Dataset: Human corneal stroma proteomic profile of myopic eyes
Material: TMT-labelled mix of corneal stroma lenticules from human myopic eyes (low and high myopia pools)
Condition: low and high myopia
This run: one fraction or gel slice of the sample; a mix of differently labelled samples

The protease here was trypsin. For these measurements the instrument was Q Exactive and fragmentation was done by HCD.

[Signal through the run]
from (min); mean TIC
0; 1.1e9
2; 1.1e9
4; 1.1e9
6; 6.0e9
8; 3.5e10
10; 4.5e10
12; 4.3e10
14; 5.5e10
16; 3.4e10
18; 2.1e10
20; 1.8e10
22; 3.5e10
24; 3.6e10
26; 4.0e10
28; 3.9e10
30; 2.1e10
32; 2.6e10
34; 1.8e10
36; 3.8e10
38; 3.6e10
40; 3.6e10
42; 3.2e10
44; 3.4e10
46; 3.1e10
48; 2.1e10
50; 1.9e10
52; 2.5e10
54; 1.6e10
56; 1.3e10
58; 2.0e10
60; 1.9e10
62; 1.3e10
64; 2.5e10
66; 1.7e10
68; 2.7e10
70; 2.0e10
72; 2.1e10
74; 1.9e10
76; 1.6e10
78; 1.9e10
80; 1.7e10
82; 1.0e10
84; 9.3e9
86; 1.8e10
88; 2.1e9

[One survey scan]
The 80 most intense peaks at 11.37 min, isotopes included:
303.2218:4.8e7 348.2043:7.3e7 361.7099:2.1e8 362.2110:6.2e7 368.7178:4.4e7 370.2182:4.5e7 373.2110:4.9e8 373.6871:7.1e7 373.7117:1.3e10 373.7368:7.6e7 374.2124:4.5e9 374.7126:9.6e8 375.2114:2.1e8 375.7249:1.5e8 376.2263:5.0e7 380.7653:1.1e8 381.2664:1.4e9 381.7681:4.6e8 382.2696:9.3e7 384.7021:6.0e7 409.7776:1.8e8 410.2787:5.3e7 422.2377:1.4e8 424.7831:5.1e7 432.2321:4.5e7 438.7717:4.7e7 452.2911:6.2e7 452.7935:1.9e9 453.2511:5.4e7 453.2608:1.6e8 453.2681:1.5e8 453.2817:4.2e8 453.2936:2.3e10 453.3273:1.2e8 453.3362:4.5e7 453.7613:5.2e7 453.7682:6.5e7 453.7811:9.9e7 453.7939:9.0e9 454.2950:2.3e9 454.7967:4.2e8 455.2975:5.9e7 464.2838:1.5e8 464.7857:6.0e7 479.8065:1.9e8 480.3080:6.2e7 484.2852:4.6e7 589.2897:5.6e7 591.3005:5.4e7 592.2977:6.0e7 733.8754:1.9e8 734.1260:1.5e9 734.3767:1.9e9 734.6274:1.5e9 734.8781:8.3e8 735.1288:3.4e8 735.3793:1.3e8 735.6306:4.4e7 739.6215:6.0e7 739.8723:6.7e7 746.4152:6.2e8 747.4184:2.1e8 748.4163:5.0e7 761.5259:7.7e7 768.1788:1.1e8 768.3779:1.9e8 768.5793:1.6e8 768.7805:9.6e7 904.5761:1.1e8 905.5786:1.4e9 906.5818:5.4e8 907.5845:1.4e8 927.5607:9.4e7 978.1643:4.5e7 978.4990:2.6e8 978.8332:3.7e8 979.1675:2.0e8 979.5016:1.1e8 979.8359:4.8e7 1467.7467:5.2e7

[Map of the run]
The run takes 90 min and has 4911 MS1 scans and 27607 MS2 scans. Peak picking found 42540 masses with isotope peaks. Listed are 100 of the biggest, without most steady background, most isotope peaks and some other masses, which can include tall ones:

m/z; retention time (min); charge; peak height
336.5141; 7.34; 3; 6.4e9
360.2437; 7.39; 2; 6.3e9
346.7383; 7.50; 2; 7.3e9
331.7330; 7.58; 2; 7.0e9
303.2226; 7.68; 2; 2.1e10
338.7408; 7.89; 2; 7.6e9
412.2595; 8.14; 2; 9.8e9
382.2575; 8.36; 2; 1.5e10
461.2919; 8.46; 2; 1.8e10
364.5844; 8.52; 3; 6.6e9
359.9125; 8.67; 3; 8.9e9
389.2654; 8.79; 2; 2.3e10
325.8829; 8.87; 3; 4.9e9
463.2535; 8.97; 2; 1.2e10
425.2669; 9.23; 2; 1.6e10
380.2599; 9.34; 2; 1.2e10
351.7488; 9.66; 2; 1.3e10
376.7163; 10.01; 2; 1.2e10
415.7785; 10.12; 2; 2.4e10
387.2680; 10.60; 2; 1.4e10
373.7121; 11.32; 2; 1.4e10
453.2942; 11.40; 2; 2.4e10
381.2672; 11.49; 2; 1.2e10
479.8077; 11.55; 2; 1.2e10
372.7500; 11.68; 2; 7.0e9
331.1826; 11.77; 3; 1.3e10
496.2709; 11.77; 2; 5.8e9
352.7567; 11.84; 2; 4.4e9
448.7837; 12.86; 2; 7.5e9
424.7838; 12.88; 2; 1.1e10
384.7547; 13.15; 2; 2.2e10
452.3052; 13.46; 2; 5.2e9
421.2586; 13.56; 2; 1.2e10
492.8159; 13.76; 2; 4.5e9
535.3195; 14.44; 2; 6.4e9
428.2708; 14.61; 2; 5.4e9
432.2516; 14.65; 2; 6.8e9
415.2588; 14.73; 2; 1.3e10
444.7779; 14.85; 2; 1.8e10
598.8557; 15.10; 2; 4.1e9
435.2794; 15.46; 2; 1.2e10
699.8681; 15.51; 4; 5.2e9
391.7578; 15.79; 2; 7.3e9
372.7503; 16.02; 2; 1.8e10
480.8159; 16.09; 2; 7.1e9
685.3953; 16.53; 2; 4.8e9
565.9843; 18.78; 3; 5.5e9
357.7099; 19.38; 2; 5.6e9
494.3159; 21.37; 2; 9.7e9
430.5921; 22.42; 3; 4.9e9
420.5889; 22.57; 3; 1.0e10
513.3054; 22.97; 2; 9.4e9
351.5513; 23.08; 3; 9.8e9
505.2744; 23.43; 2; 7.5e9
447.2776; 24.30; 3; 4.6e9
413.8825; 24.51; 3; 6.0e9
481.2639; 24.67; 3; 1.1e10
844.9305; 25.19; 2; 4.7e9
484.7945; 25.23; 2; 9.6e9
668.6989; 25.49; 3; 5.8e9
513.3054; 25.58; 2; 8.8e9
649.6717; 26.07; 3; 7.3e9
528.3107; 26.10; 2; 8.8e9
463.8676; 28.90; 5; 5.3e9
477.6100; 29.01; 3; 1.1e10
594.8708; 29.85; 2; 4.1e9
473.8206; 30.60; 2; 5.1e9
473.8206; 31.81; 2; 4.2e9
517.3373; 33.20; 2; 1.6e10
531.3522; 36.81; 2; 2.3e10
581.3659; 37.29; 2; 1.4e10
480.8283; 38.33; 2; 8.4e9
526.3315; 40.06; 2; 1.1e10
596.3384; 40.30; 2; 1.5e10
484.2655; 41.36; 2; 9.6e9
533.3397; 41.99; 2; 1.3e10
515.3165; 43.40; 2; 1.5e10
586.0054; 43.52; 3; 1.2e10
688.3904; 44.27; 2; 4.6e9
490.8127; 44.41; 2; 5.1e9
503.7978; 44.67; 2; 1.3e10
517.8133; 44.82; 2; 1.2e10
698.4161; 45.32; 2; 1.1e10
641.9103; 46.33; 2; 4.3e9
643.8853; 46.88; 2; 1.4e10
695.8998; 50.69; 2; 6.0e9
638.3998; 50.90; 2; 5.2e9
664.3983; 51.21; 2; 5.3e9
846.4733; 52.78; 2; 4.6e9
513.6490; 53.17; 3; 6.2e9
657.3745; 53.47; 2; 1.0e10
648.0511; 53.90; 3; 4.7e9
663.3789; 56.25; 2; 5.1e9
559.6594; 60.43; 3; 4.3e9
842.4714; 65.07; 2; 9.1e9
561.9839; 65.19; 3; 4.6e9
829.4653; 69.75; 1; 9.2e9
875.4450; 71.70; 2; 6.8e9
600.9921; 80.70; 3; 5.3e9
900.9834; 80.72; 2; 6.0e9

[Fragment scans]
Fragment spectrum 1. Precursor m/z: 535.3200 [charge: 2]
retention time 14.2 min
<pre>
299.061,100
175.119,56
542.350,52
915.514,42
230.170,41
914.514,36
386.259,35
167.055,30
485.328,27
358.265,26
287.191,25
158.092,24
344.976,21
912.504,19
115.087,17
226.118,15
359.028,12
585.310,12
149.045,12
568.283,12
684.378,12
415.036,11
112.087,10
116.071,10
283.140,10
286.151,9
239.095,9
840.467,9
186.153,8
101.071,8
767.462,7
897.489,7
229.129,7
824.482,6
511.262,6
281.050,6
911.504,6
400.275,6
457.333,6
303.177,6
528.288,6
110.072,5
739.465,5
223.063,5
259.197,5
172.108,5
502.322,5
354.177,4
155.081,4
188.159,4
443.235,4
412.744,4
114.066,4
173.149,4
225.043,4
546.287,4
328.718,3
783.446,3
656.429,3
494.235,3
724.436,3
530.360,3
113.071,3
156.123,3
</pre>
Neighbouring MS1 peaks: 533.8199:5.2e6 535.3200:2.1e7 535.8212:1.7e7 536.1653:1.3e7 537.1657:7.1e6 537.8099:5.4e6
Likeliest peptide: (tmt)-GVVGPQGAR (confidence 0.99)
Explained peaks: 101.071 Imm-Q; 112.087 Imm-R-NH3; 158.092 y1-NH3; 175.119 y1; 229.129 y2-NH3; 230.170 whole tag; 259.197 a1; 283.140 int(GPQ); 286.151 y3-NH3; 287.191 b1; 303.177 y3; 354.177 int(PQGA); 358.265 a2; 386.259 b2; 457.333 a3; 485.328 b3; 511.262 y5-NH3; 528.288 y5; 542.350 b4; 568.283 y6-NH3; 585.310 y6; 684.378 y7; 739.465 a6; 767.462 b6; 783.446 y8; 824.482 b7

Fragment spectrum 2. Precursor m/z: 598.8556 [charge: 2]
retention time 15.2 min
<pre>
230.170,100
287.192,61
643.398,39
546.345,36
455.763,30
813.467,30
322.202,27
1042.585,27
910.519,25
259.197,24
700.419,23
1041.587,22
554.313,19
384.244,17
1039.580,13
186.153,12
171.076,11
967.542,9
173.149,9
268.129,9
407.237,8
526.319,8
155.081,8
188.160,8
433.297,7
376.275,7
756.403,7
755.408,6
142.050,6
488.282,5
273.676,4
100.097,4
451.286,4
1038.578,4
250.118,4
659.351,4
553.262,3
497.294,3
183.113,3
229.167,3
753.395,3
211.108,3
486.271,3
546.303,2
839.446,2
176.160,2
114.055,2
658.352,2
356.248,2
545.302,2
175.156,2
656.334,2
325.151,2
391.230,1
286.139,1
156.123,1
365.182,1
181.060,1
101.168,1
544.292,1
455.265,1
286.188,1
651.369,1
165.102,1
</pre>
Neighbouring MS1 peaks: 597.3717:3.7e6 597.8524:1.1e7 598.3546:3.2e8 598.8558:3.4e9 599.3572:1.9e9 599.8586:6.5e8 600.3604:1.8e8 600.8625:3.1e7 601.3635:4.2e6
Likeliest peptide: (tmt)-GPP(ox)GPP(ox)GK(tmt) (confidence 0.90)
Explained peaks: 155.081 int(GP); 171.076 int(P(ox)G); 183.113 int(PP(ox)-CO); 211.108 int(PP(ox)); 230.170 whole tag; 259.197 a1; 268.129 int(PP(ox)G); 287.192 b1; 322.202 y4++; 325.151 int(GPP(ox)G); 356.248 a2; 365.182 int(PP(ox)GP); 376.275 y1; 384.244 b2; 407.237 y6++; 433.297 y2; 455.763 y7++; 497.294 b3; 526.319 a4; 546.345 y3; 554.313 b4; 643.398 y4; 651.369 b5; 700.419 y5; 813.467 y6; 910.519 y7

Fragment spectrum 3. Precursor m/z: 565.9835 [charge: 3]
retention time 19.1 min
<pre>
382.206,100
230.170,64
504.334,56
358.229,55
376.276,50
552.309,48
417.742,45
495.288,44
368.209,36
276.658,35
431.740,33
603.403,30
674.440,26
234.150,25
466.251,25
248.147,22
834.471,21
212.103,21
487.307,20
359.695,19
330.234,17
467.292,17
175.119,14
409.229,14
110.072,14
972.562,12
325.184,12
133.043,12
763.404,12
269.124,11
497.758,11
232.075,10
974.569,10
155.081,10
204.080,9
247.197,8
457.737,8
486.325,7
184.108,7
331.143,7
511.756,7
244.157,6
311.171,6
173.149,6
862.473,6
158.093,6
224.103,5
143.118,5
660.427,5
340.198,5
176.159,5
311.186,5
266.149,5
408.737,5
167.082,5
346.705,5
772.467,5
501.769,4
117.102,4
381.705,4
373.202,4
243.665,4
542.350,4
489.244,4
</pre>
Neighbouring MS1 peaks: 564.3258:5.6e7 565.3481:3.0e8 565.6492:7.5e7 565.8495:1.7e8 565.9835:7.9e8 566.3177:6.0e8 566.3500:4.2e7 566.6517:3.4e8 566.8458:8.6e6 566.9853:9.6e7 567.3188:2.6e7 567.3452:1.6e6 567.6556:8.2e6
Likeliest peptide: (tmt)-QHGPNVC(cam)AVQK(tmt) (confidence 0.99)
Explained peaks: 110.072 Imm-H; 133.043 Imm-C(cam); 155.081 int(GP); 184.108 int(PN-CO); 204.080 int(C(cam)A-CO); 212.103 int(PN); 230.170 whole tag; 232.075 int(C(cam)A); 244.157 y2-NH3++; 248.147 b2++; 269.124 int(GPN); 276.658 b3++; 311.171 int(PNV); 325.184 b4++; 330.234 a1; 331.143 int(VC(cam)A); 358.229 b1; 373.202 b5-H2O++; 376.276 y1; 382.206 b5++; 409.229 y5-NH3++; 417.742 y5++; 431.740 b6++; 467.292 a2; 486.325 y2-H2O; 487.307 y2-NH3; 495.288 b2; 504.334 y2; 511.756 b7++; 552.309 b3; 603.403 y3; 674.440 y4; 763.404 b5; 834.471 y5; 862.473 b6

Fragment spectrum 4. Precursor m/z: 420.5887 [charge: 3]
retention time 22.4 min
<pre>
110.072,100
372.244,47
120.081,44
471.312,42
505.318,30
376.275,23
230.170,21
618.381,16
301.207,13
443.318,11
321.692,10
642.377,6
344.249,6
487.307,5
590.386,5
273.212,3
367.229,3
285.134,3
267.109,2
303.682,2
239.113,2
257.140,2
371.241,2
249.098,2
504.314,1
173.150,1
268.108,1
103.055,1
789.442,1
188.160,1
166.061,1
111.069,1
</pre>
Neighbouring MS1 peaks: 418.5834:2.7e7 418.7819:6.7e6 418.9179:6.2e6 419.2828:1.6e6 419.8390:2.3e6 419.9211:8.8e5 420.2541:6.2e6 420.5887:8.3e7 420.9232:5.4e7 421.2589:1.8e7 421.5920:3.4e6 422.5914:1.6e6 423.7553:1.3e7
Likeliest peptide: (tmt)-AAVFHEK(tmt) (confidence 0.99)
Explained peaks: 110.072 Imm-H; 120.081 Imm-F; 230.170 whole tag; 239.113 int(HE-CO); 249.098 int(HE-H2O); 257.140 int(FH-CO); 267.109 int(HE); 273.212 a1; 285.134 int(FH); 301.207 b1; 321.692 y3++; 344.249 a2; 372.244 b2; 376.275 y1; 443.318 a3; 471.312 b3; 487.307 y2-H2O; 505.318 y2; 590.386 a4; 618.381 b4; 642.377 y3; 789.442 y4

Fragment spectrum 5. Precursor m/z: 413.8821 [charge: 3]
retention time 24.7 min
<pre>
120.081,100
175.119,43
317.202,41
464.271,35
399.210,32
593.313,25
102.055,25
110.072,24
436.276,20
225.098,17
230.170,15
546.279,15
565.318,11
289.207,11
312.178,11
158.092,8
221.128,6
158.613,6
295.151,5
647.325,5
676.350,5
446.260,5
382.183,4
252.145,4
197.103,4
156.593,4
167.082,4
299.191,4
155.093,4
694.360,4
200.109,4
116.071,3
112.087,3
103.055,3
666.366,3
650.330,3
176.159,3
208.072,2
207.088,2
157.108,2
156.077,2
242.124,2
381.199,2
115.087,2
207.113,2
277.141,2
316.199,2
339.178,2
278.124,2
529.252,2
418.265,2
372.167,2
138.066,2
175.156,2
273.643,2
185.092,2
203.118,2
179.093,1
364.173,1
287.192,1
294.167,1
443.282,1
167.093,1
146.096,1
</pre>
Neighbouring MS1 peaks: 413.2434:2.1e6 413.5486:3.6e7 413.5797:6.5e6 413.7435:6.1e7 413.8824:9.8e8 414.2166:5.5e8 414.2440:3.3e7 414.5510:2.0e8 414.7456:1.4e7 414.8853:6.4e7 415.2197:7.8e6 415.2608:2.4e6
Likeliest peptide: (tmt)-SFETFSHR (confidence 0.99)
Explained peaks: 102.055 Imm-E; 110.072 Imm-H; 112.087 Imm-R-NH3; 120.081 Imm-F; 156.593 y2++; 157.108 y1-H2O; 158.092 y1-NH3; 175.119 y1; 197.103 int(SH-CO); 200.109 y3++; 207.088 int(SH-H2O); 225.098 int(SH); 230.170 whole tag; 273.643 y4++; 289.207 a1; 294.167 y2-H2O; 295.151 y2-NH3; 312.178 y2; 317.202 b1; 372.167 int(FSH); 381.199 y3-H2O; 382.183 y3-NH3; 399.210 y3; 436.276 a2; 446.260 b2-H2O; 464.271 b2; 529.252 y4-NH3; 546.279 y4; 565.318 a3; 593.313 b3; 647.325 y5; 666.366 a4; 676.350 b4-H2O; 694.360 b4

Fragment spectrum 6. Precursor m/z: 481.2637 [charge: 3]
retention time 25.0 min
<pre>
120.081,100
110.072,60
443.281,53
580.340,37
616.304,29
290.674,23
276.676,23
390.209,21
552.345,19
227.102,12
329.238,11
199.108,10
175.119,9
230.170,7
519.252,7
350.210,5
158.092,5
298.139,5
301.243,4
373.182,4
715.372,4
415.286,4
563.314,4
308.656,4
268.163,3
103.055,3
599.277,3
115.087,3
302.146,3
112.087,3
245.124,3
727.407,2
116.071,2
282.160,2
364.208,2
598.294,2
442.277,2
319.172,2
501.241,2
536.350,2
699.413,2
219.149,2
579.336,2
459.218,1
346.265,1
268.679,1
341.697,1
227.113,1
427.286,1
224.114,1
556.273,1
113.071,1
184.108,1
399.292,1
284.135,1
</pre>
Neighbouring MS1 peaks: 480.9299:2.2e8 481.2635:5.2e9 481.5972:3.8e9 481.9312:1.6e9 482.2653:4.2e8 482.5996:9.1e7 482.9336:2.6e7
Likeliest peptide: (tmt)-VNHFVPEAGSR (confidence 0.99)
Explained peaks: 110.072 Imm-H; 112.087 Imm-R-NH3; 120.081 Imm-F; 158.092 y1-NH3; 175.119 y1; 199.108 int(PE-CO); 227.102 int(PE); 230.170 whole tag; 245.124 y2-NH3; 282.160 b3-NH3++; 290.674 b3++; 298.139 int(PEA); 301.243 a1; 302.146 y3-NH3; 308.656 y6++; 319.172 y3; 329.238 b1; 364.208 b4++; 373.182 y4-NH3; 390.209 y4; 415.286 a2; 443.281 b2; 501.241 y5-H2O; 519.252 y5; 552.345 a3; 563.314 b3-NH3; 580.340 b3; 598.294 y6-H2O; 599.277 y6-NH3; 616.304 y6; 699.413 a4; 715.372 y7; 727.407 b4

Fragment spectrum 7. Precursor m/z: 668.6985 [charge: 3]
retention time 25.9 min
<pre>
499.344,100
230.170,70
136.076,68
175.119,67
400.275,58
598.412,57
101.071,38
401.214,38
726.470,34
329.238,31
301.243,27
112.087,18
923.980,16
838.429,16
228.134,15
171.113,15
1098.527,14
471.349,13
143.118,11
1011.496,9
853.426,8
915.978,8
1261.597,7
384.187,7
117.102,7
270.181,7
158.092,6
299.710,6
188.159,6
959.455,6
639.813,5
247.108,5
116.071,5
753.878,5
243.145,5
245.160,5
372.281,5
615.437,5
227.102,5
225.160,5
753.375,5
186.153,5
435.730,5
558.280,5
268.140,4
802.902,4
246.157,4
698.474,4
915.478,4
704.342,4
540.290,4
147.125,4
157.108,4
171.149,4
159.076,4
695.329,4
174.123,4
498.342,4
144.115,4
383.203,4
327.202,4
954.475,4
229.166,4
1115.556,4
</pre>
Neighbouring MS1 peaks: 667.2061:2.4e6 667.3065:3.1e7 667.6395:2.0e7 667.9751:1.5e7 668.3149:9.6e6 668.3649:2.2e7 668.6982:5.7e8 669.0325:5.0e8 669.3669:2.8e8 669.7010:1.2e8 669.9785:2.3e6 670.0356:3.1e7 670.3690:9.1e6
Likeliest peptide: (tmt)-VAVVQYSGTGQQRPER (confidence 0.99)
Explained peaks: 101.071 Imm-Q; 112.087 Imm-R-NH3; 136.076 Imm-Y; 143.118 int(AV-CO); 157.108 y1-H2O; 158.092 y1-NH3; 159.076 int(GT); 171.113 int(AV); 175.119 y1; 227.102 int(PE); 228.134 int(VQ); 230.170 whole tag; 270.181 int(AVV); 301.243 a1; 327.202 int(VVQ); 329.238 b1; 372.281 a2; 383.203 y3-H2O; 384.187 y3-NH3; 400.275 b2; 401.214 y3; 435.730 y7++; 471.349 a3; 499.344 b3; 540.290 y4-NH3; 558.280 y10++; 598.412 b4; 639.813 y11++; 695.329 y12-NH3++; 698.474 a5; 726.470 b5; 753.375 y13++; 753.878 y13++ isotope; 802.902 y14++; 838.429 y15++; 853.426 y7-NH3; 954.475 y8-NH3; 1011.496 y9-NH3; 1098.527 y10-NH3; 1115.556 y10; 1261.597 y11-NH3

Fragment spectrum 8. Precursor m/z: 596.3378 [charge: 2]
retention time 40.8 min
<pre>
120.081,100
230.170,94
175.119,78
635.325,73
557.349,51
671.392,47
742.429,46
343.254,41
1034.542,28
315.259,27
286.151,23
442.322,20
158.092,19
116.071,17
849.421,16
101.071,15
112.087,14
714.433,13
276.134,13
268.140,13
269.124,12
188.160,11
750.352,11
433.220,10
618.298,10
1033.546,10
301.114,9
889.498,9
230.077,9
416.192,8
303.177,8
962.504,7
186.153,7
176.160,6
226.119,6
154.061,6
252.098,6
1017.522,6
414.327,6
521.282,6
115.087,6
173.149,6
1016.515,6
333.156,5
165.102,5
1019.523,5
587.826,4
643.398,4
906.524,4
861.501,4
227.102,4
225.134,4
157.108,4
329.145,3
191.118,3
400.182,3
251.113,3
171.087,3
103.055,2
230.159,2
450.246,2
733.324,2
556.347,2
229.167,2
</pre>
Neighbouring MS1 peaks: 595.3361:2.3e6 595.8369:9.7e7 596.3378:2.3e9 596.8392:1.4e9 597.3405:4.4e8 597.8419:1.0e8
Likeliest peptide: (tmt)-LVDNAFQR (confidence 0.99)
Explained peaks: 101.071 Imm-Q; 112.087 Imm-R-NH3; 120.081 Imm-F; 157.108 y1-H2O; 158.092 y1-NH3; 175.119 y1; 230.077 int(DN); 230.170 whole tag; 276.134 int(FQ); 286.151 y2-NH3; 301.114 int(DNA); 303.177 y2; 315.259 a1; 329.145 int(VDN); 333.156 int(NAF); 343.254 b1; 400.182 int(VDNA); 414.327 a2; 433.220 y3-NH3; 442.322 b2; 450.246 y3; 521.282 y4; 557.349 b3; 587.826 prec-NH3++; 618.298 y5-NH3; 635.325 y5; 643.398 a4; 671.392 b4; 714.433 a5; 733.324 y6-NH3; 742.429 b5; 750.352 y6; 849.421 y7; 861.501 a6; 889.498 b6

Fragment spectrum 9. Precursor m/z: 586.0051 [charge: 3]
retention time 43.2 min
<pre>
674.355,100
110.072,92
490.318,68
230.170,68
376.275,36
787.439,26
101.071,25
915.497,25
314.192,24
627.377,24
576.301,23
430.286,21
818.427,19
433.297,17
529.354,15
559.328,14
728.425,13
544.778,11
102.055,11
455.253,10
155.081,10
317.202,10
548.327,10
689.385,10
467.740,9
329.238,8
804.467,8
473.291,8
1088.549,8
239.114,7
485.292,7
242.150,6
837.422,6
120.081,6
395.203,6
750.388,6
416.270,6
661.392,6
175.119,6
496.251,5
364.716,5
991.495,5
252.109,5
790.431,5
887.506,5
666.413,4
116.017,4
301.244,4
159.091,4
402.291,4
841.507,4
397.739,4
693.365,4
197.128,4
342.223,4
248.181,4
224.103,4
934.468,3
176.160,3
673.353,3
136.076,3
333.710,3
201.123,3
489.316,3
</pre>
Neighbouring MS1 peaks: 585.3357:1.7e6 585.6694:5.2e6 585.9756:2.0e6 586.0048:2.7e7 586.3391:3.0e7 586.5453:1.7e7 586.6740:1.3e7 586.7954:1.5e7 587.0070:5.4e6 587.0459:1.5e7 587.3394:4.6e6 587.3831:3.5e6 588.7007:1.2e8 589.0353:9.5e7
Likeliest peptide: (tmt)-SLEDLQLTHNK(tmt) (confidence 0.99)
Explained peaks: 101.071 Imm-Q; 102.055 Imm-E; 110.072 Imm-H; 230.170 whole tag; 239.114 int(TH); 242.150 int(LQ); 252.109 int(HN); 314.192 y3++; 317.202 b1; 364.716 y4++; 376.275 y1; 402.291 a2; 430.286 b2; 473.291 y2-NH3; 485.292 y6++; 490.318 y2; 559.328 b3; 627.377 y3; 674.355 b4; 728.425 y4; 787.439 b5; 841.507 y5; 887.506 a6; 915.497 b6

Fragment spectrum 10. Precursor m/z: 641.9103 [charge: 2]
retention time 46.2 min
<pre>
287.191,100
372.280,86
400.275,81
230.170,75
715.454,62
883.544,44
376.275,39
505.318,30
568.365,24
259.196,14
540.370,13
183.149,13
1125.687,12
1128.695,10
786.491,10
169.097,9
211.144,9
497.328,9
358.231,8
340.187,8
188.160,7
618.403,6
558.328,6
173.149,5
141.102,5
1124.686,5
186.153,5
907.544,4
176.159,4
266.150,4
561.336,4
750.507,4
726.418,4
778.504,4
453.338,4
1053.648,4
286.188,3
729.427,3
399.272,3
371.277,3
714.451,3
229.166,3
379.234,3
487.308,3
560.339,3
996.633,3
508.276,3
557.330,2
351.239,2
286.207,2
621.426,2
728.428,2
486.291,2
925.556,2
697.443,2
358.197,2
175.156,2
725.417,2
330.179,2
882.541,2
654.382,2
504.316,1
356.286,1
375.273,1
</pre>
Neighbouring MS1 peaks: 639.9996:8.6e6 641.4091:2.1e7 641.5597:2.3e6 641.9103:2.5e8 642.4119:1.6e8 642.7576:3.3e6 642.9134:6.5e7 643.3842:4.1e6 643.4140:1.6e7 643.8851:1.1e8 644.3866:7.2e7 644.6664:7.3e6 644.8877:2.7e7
Likeliest peptide: (tmt)-GLPAPIEK(tmt) (confidence 0.98)
Explained peaks: 141.102 int(PA-CO); 169.097 int(PA); 183.149 int(LP-CO); 211.144 int(LP); 230.170 whole tag; 259.196 a1; 266.150 int(PAP); 287.191 b1; 340.187 int(PIE); 358.231 y4++; 372.280 a2; 376.275 y1; 379.234 int(LPAP); 400.275 b2; 487.308 y2-H2O; 497.328 b3; 505.318 y2; 508.276 int(PAPIE); 540.370 a4; 568.365 b4; 618.403 y3; 697.443 y4-H2O; 715.454 y4; 750.507 a6; 778.504 b6; 786.491 y5; 883.544 y6; 907.544 b7; 996.633 y7

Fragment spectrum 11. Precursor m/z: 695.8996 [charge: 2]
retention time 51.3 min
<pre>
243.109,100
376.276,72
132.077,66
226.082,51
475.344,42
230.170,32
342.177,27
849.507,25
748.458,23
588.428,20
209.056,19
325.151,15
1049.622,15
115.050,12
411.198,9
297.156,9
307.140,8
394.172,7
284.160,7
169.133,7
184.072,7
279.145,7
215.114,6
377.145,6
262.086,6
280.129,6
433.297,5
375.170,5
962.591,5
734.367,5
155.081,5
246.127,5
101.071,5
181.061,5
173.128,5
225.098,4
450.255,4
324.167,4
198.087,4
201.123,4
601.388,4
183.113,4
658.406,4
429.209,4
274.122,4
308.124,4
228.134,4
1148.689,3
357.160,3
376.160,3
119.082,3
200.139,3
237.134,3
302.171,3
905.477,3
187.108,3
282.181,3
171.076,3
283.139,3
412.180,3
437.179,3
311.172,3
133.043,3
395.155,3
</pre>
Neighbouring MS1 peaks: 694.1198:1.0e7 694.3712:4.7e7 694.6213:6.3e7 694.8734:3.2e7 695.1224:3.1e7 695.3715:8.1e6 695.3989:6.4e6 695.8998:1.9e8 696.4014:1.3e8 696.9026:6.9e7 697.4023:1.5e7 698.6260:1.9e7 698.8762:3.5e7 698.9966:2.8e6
Likeliest peptide: NQVSLTC(cam)LVK(tmt) (confidence 0.99)
Explained peaks: 101.071 Imm-Q; 133.043 Imm-C(cam); 173.128 int(SL-CO); 183.113 int(SL-H2O); 187.108 int(VS); 200.139 int(QV-CO); 201.123 int(SL); 215.114 a2; 225.098 b2-H2O; 226.082 b2-NH3; 228.134 int(QV); 230.170 whole tag; 243.109 b2; 246.127 int(C(cam)L-CO); 262.086 int(TC(cam)); 274.122 int(C(cam)L); 284.160 int(SLT-H2O); 302.171 int(SLT); 324.167 b3-H2O; 325.151 b3-NH3; 342.177 b3; 357.160 int(LTC(cam)-H2O); 375.170 int(LTC(cam)); 376.276 y1; 411.198 b4-H2O; 412.180 b4-NH3; 429.209 b4; 475.344 y2; 588.428 y3; 748.458 y4; 849.507 y5; 962.591 y6; 1049.622 y7; 1148.689 y8

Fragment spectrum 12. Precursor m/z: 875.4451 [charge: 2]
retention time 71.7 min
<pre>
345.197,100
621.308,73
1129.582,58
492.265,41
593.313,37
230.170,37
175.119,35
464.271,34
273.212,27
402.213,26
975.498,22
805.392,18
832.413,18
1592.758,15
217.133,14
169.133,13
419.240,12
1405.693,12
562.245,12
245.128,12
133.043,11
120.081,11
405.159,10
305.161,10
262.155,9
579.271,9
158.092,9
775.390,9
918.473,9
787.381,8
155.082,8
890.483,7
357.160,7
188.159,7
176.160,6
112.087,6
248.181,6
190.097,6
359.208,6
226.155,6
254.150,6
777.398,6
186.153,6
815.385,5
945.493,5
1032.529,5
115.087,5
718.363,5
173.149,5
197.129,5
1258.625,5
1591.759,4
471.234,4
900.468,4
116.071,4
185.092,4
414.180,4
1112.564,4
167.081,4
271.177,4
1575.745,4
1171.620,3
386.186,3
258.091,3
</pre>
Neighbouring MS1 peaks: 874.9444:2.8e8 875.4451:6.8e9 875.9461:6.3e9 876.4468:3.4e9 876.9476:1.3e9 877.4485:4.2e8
Likeliest peptide: (tmt)-DFEPSLGPVC(cam)PFR (confidence 0.99)
Explained peaks: 112.087 Imm-R-NH3; 120.081 Imm-F; 133.043 Imm-C(cam); 155.082 int(GP); 158.092 y1-NH3; 167.081 int(PS-H2O); 169.133 int(PV-CO); 175.119 y1; 185.092 int(PS); 197.129 int(PV); 217.133 int(PF-CO); 230.170 whole tag; 245.128 int(PF); 254.150 int(GPV); 258.091 int(C(cam)P); 305.161 y2-NH3; 345.197 b1; 357.160 int(PVC(cam)); 402.213 y3-NH3; 405.159 int(C(cam)PF); 414.180 int(GPVC(cam)); 419.240 y3; 464.271 a2; 492.265 b2; 562.245 y4-NH3; 579.271 y4; 593.313 a3; 621.308 b3; 718.363 b4; 775.390 y6; 777.398 a5; 787.381 b5-H2O; 805.392 b5; 815.385 y7-NH3; 832.413 y7; 890.483 a6; 900.468 b6-H2O; 918.473 b6; 945.493 y8; 975.498 b7; 1032.529 y9; 1112.564 y10-NH3; 1129.582 y10; 1171.620 b9; 1258.625 y11; 1405.693 y12

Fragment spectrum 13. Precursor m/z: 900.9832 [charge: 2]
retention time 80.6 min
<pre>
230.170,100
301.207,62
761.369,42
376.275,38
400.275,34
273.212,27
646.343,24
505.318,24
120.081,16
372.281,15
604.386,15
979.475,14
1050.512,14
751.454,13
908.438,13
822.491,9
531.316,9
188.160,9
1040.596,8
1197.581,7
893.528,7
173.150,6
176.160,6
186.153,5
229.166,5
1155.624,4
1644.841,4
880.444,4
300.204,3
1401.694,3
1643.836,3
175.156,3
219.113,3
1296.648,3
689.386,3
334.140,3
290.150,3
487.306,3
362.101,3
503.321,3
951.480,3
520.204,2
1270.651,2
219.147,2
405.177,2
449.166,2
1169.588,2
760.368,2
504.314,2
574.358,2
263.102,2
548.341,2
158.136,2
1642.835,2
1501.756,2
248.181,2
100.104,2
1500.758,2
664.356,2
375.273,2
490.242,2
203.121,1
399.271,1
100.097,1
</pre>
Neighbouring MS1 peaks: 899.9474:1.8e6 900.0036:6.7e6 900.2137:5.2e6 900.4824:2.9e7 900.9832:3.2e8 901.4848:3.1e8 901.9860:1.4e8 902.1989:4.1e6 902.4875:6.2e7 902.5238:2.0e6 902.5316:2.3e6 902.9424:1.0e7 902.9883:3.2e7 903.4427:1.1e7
Likeliest peptide: (tmt)-AVMDDFAAFVEK(tmt) (confidence 0.99)
Explained peaks: 120.081 Imm-F; 219.113 int(FA); 230.170 whole tag; 263.102 int(DF); 273.212 a1; 290.150 int(FAA); 301.207 b1; 334.140 int(DFA); 362.101 int(MDD); 372.281 a2; 376.275 y1; 400.275 b2; 405.177 int(DFAA); 449.166 int(DDFA); 487.306 y2-H2O; 503.321 a3; 505.318 y2; 531.316 b3; 604.386 y3; 646.343 b4; 751.454 y4; 761.369 b5; 822.491 y5; 880.444 a6; 893.528 y6; 908.438 b6; 951.480 a7; 979.475 b7; 1040.596 y7; 1050.512 b8; 1155.624 y8; 1169.588 a9; 1197.581 b9; 1270.651 y9; 1296.648 b10; 1401.694 y10; 1500.758 y11; 1501.756 y11 isotope

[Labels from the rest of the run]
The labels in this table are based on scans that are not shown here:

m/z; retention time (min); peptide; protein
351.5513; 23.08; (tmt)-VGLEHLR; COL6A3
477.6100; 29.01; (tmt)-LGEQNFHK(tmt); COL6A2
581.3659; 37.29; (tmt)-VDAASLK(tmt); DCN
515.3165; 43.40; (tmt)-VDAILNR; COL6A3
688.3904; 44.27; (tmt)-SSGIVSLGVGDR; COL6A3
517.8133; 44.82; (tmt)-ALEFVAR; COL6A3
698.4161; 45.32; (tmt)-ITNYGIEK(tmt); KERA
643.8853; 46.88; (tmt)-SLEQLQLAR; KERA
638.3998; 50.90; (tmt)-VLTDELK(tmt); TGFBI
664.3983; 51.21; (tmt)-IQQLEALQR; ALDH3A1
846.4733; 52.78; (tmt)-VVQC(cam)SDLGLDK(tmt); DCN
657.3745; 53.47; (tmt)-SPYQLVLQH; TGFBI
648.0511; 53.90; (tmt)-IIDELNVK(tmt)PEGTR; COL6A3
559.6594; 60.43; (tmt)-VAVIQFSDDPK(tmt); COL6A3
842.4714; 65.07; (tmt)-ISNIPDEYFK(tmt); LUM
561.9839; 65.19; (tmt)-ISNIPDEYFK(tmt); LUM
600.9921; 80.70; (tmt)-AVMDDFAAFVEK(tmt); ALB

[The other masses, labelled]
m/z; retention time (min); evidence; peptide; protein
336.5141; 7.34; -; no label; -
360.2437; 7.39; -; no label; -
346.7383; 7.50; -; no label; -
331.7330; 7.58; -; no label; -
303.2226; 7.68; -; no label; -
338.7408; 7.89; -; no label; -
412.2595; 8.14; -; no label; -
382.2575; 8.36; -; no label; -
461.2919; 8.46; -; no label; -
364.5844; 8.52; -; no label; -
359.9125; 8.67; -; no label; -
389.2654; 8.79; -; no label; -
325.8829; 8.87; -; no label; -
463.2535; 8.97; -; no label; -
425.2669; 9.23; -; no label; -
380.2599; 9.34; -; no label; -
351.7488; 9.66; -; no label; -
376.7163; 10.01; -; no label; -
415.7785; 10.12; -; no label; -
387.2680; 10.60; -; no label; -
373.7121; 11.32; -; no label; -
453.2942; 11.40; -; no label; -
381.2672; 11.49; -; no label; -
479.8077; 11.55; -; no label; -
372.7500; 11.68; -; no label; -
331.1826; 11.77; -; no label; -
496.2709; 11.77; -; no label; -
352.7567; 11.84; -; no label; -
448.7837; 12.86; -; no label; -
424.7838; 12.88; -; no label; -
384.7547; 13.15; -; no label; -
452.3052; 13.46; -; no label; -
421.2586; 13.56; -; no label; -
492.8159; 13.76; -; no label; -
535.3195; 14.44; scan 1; (tmt)-GVVGPQGAR; COL1A2
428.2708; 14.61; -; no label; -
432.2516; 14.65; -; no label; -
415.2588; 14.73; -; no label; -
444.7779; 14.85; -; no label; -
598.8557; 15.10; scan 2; (tmt)-GPP(ox)GPP(ox)GK(tmt); COL1A1 (or a close relative)
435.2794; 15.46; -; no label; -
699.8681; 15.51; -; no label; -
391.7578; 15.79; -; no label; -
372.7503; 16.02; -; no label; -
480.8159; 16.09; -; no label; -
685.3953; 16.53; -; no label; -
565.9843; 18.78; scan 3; (tmt)-QHGPNVC(cam)AVQK(tmt); TGFBI
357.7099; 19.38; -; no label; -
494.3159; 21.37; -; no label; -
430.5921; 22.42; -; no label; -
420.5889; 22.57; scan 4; (tmt)-AAVFHEK(tmt); COL6A2
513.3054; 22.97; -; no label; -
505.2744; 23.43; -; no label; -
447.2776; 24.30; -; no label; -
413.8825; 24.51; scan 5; (tmt)-SFETFSHR; ALDH3A1
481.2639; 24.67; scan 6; (tmt)-VNHFVPEAGSR; COL6A3
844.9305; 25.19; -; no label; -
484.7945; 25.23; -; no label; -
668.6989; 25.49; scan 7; (tmt)-VAVVQYSGTGQQRPER; COL6A1
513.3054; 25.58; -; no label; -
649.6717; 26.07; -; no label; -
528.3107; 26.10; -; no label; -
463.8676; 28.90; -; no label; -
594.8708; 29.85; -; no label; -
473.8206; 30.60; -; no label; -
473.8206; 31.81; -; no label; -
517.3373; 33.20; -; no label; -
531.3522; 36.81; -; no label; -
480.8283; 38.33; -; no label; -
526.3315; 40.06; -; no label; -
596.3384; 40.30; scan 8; (tmt)-LVDNAFQR; KERA
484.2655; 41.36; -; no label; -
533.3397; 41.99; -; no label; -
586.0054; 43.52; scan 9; (tmt)-SLEDLQLTHNK(tmt); LUM
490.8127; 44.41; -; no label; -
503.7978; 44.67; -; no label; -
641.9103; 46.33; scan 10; (tmt)-GLPAPIEK(tmt); IGHG2 (or a close relative)
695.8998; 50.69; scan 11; NQVSLTC(cam)LVK(tmt); Immunoglobulin gamma-1 heavy chain (P0DOX5) (or a close relative)
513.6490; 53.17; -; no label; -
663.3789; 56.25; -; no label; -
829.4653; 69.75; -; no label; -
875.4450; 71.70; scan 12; (tmt)-DFEPSLGPVC(cam)PFR; DCN
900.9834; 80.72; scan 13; (tmt)-AVMDDFAAFVEK(tmt); ALB

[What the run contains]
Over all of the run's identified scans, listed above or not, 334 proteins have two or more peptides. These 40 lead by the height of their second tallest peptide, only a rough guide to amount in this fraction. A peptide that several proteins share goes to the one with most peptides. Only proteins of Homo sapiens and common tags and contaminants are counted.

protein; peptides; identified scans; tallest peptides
Keratocan (KERA, O60938); 27; 103; 1.5e10 1.4e10 1.1e10
Decorin (DCN, P07585); 23; 101; 2.0e10 1.4e10 6.8e9
Collagen alpha-3(VI) chain (COL6A3, P12111); 159; 427; 1.5e10 1.2e10 1.1e10
Collagen alpha-2(VI) chain (COL6A2, P12110); 35; 104; 1.1e10 1.0e10 3.7e9
Lumican (LUM, P51884); 20; 87; 1.2e10 9.1e9 3.6e9
Transforming growth factor-beta-induced protein ig-h3 (TGFBI, Q15582); 76; 212; 1.0e10 9.0e9 6.3e9
Albumin (ALB, P02768); 53; 157; 1.5e10 6.0e9 5.6e9
Aldehyde dehydrogenase, dimeric NADP-preferring (ALDH3A1, P30838); 31; 74; 6.0e9 5.3e9 1.9e9
Collagen alpha-1(I) chain (COL1A1, P02452); 24; 71; 4.1e9 4.0e9 3.6e9
Serotransferrin (TF, P02787); 31; 72; 4.0e9 3.0e9 2.4e9
Collagen alpha-2(I) chain (COL1A2, P08123); 38; 70; 6.4e9 2.8e9 2.1e9
Immunoglobulin gamma-1 heavy chain (P0DOX5); 21; 64; 6.0e9 2.8e9 2.0e9
Collagen alpha-1(VI) chain (COL6A1, P12109); 61; 137; 5.8e9 2.1e9 1.1e9
Collagen alpha-1(XII) chain (COL12A1, Q99715); 87; 155; 1.5e9 1.1e9 1.0e9
MAM domain-containing protein 2 (MAMDC2, Q7Z304); 21; 50; 1.4e9 1.1e9 9.8e8
Gelsolin (GSN, P06396); 24; 52; 1.6e9 1.0e9 8.0e8
Alpha-enolase (ENO1, P06733); 16; 32; 1.5e9 1.0e9 1.0e9
Apolipoprotein A-I (APOA1, P02647); 11; 25; 3.8e9 1.0e9 5.2e8
Angiopoietin-related protein 7 (ANGPTL7, O43827); 14; 36; 1.8e9 8.8e8 3.5e7
Immunoglobulin kappa light chain (P0DOX7); 10; 28; 1.9e9 8.7e8 6.3e8
Prostaglandin-H2 D-isomerase (PTGDS, P41222); 6; 19; 1.7e9 7.6e8 3.5e7
Immunoglobulin heavy constant gamma 4 (IGHG4, P01861); 8; 17; 1.3e9 7.5e8 6.8e7
Apolipoprotein D (APOD, P05090); 5; 22; 2.6e9 7.1e8 1.4e8
Thrombospondin-4 (THBS4, P35443); 18; 36; 1.5e9 5.8e8 3.8e8
Biglycan (BGN, P21810); 12; 39; 2.9e9 5.6e8 2.4e8
Complement C3 (C3, P01024); 35; 59; 8.2e8 5.4e8 5.2e8
Immunoglobulin heavy constant alpha 1 (IGHA1, P01876); 10; 15; 1.2e9 5.4e8 4.6e7
Vimentin (VIM, P08670); 15; 29; 2.7e9 4.3e8 3.6e8
Pyruvate kinase PKM (PKM, P14618); 13; 16; 3.8e8 3.8e8 8.0e7
Annexin A2 (ANXA2, P07355); 9; 17; 1.6e9 3.7e8 2.0e8
Immunoglobulin heavy constant gamma 2 (IGHG2, P01859); 4; 12; 4.3e9 3.5e8 1.4e7
Galectin-1 (LGALS1, P09382); 4; 10; 8.6e8 3.5e8 1.6e8
Clusterin (CLU, P10909); 10; 20; 8.0e8 3.4e8 3.1e8
Complement factor B (CFB, P00751); 9; 15; 4.0e8 3.3e8 6.8e7
Elongation factor 1-alpha 1 (EEF1A1, P68104) (or a close relative); 5; 7; 6.3e8 2.8e8 1.2e8
Histone H4 (H4C1, P62805); 3; 6; 3.4e8 2.8e8 6.1e7
Collagen alpha-2(V) chain (COL5A2, P05997); 12; 20; 2.8e8 2.7e8 2.1e8
Prelamin-A/C (LMNA, P02545); 12; 14; 3.4e8 2.7e8 1.7e8
Actin, cytoplasmic 2 (ACTG1, P63261) (or a close relative); 9; 26; 2.9e8 2.6e8 2.1e8
Complement C4-A (C4A, P0C0L4); 23; 32; 2.9e8 2.5e8 2.1e8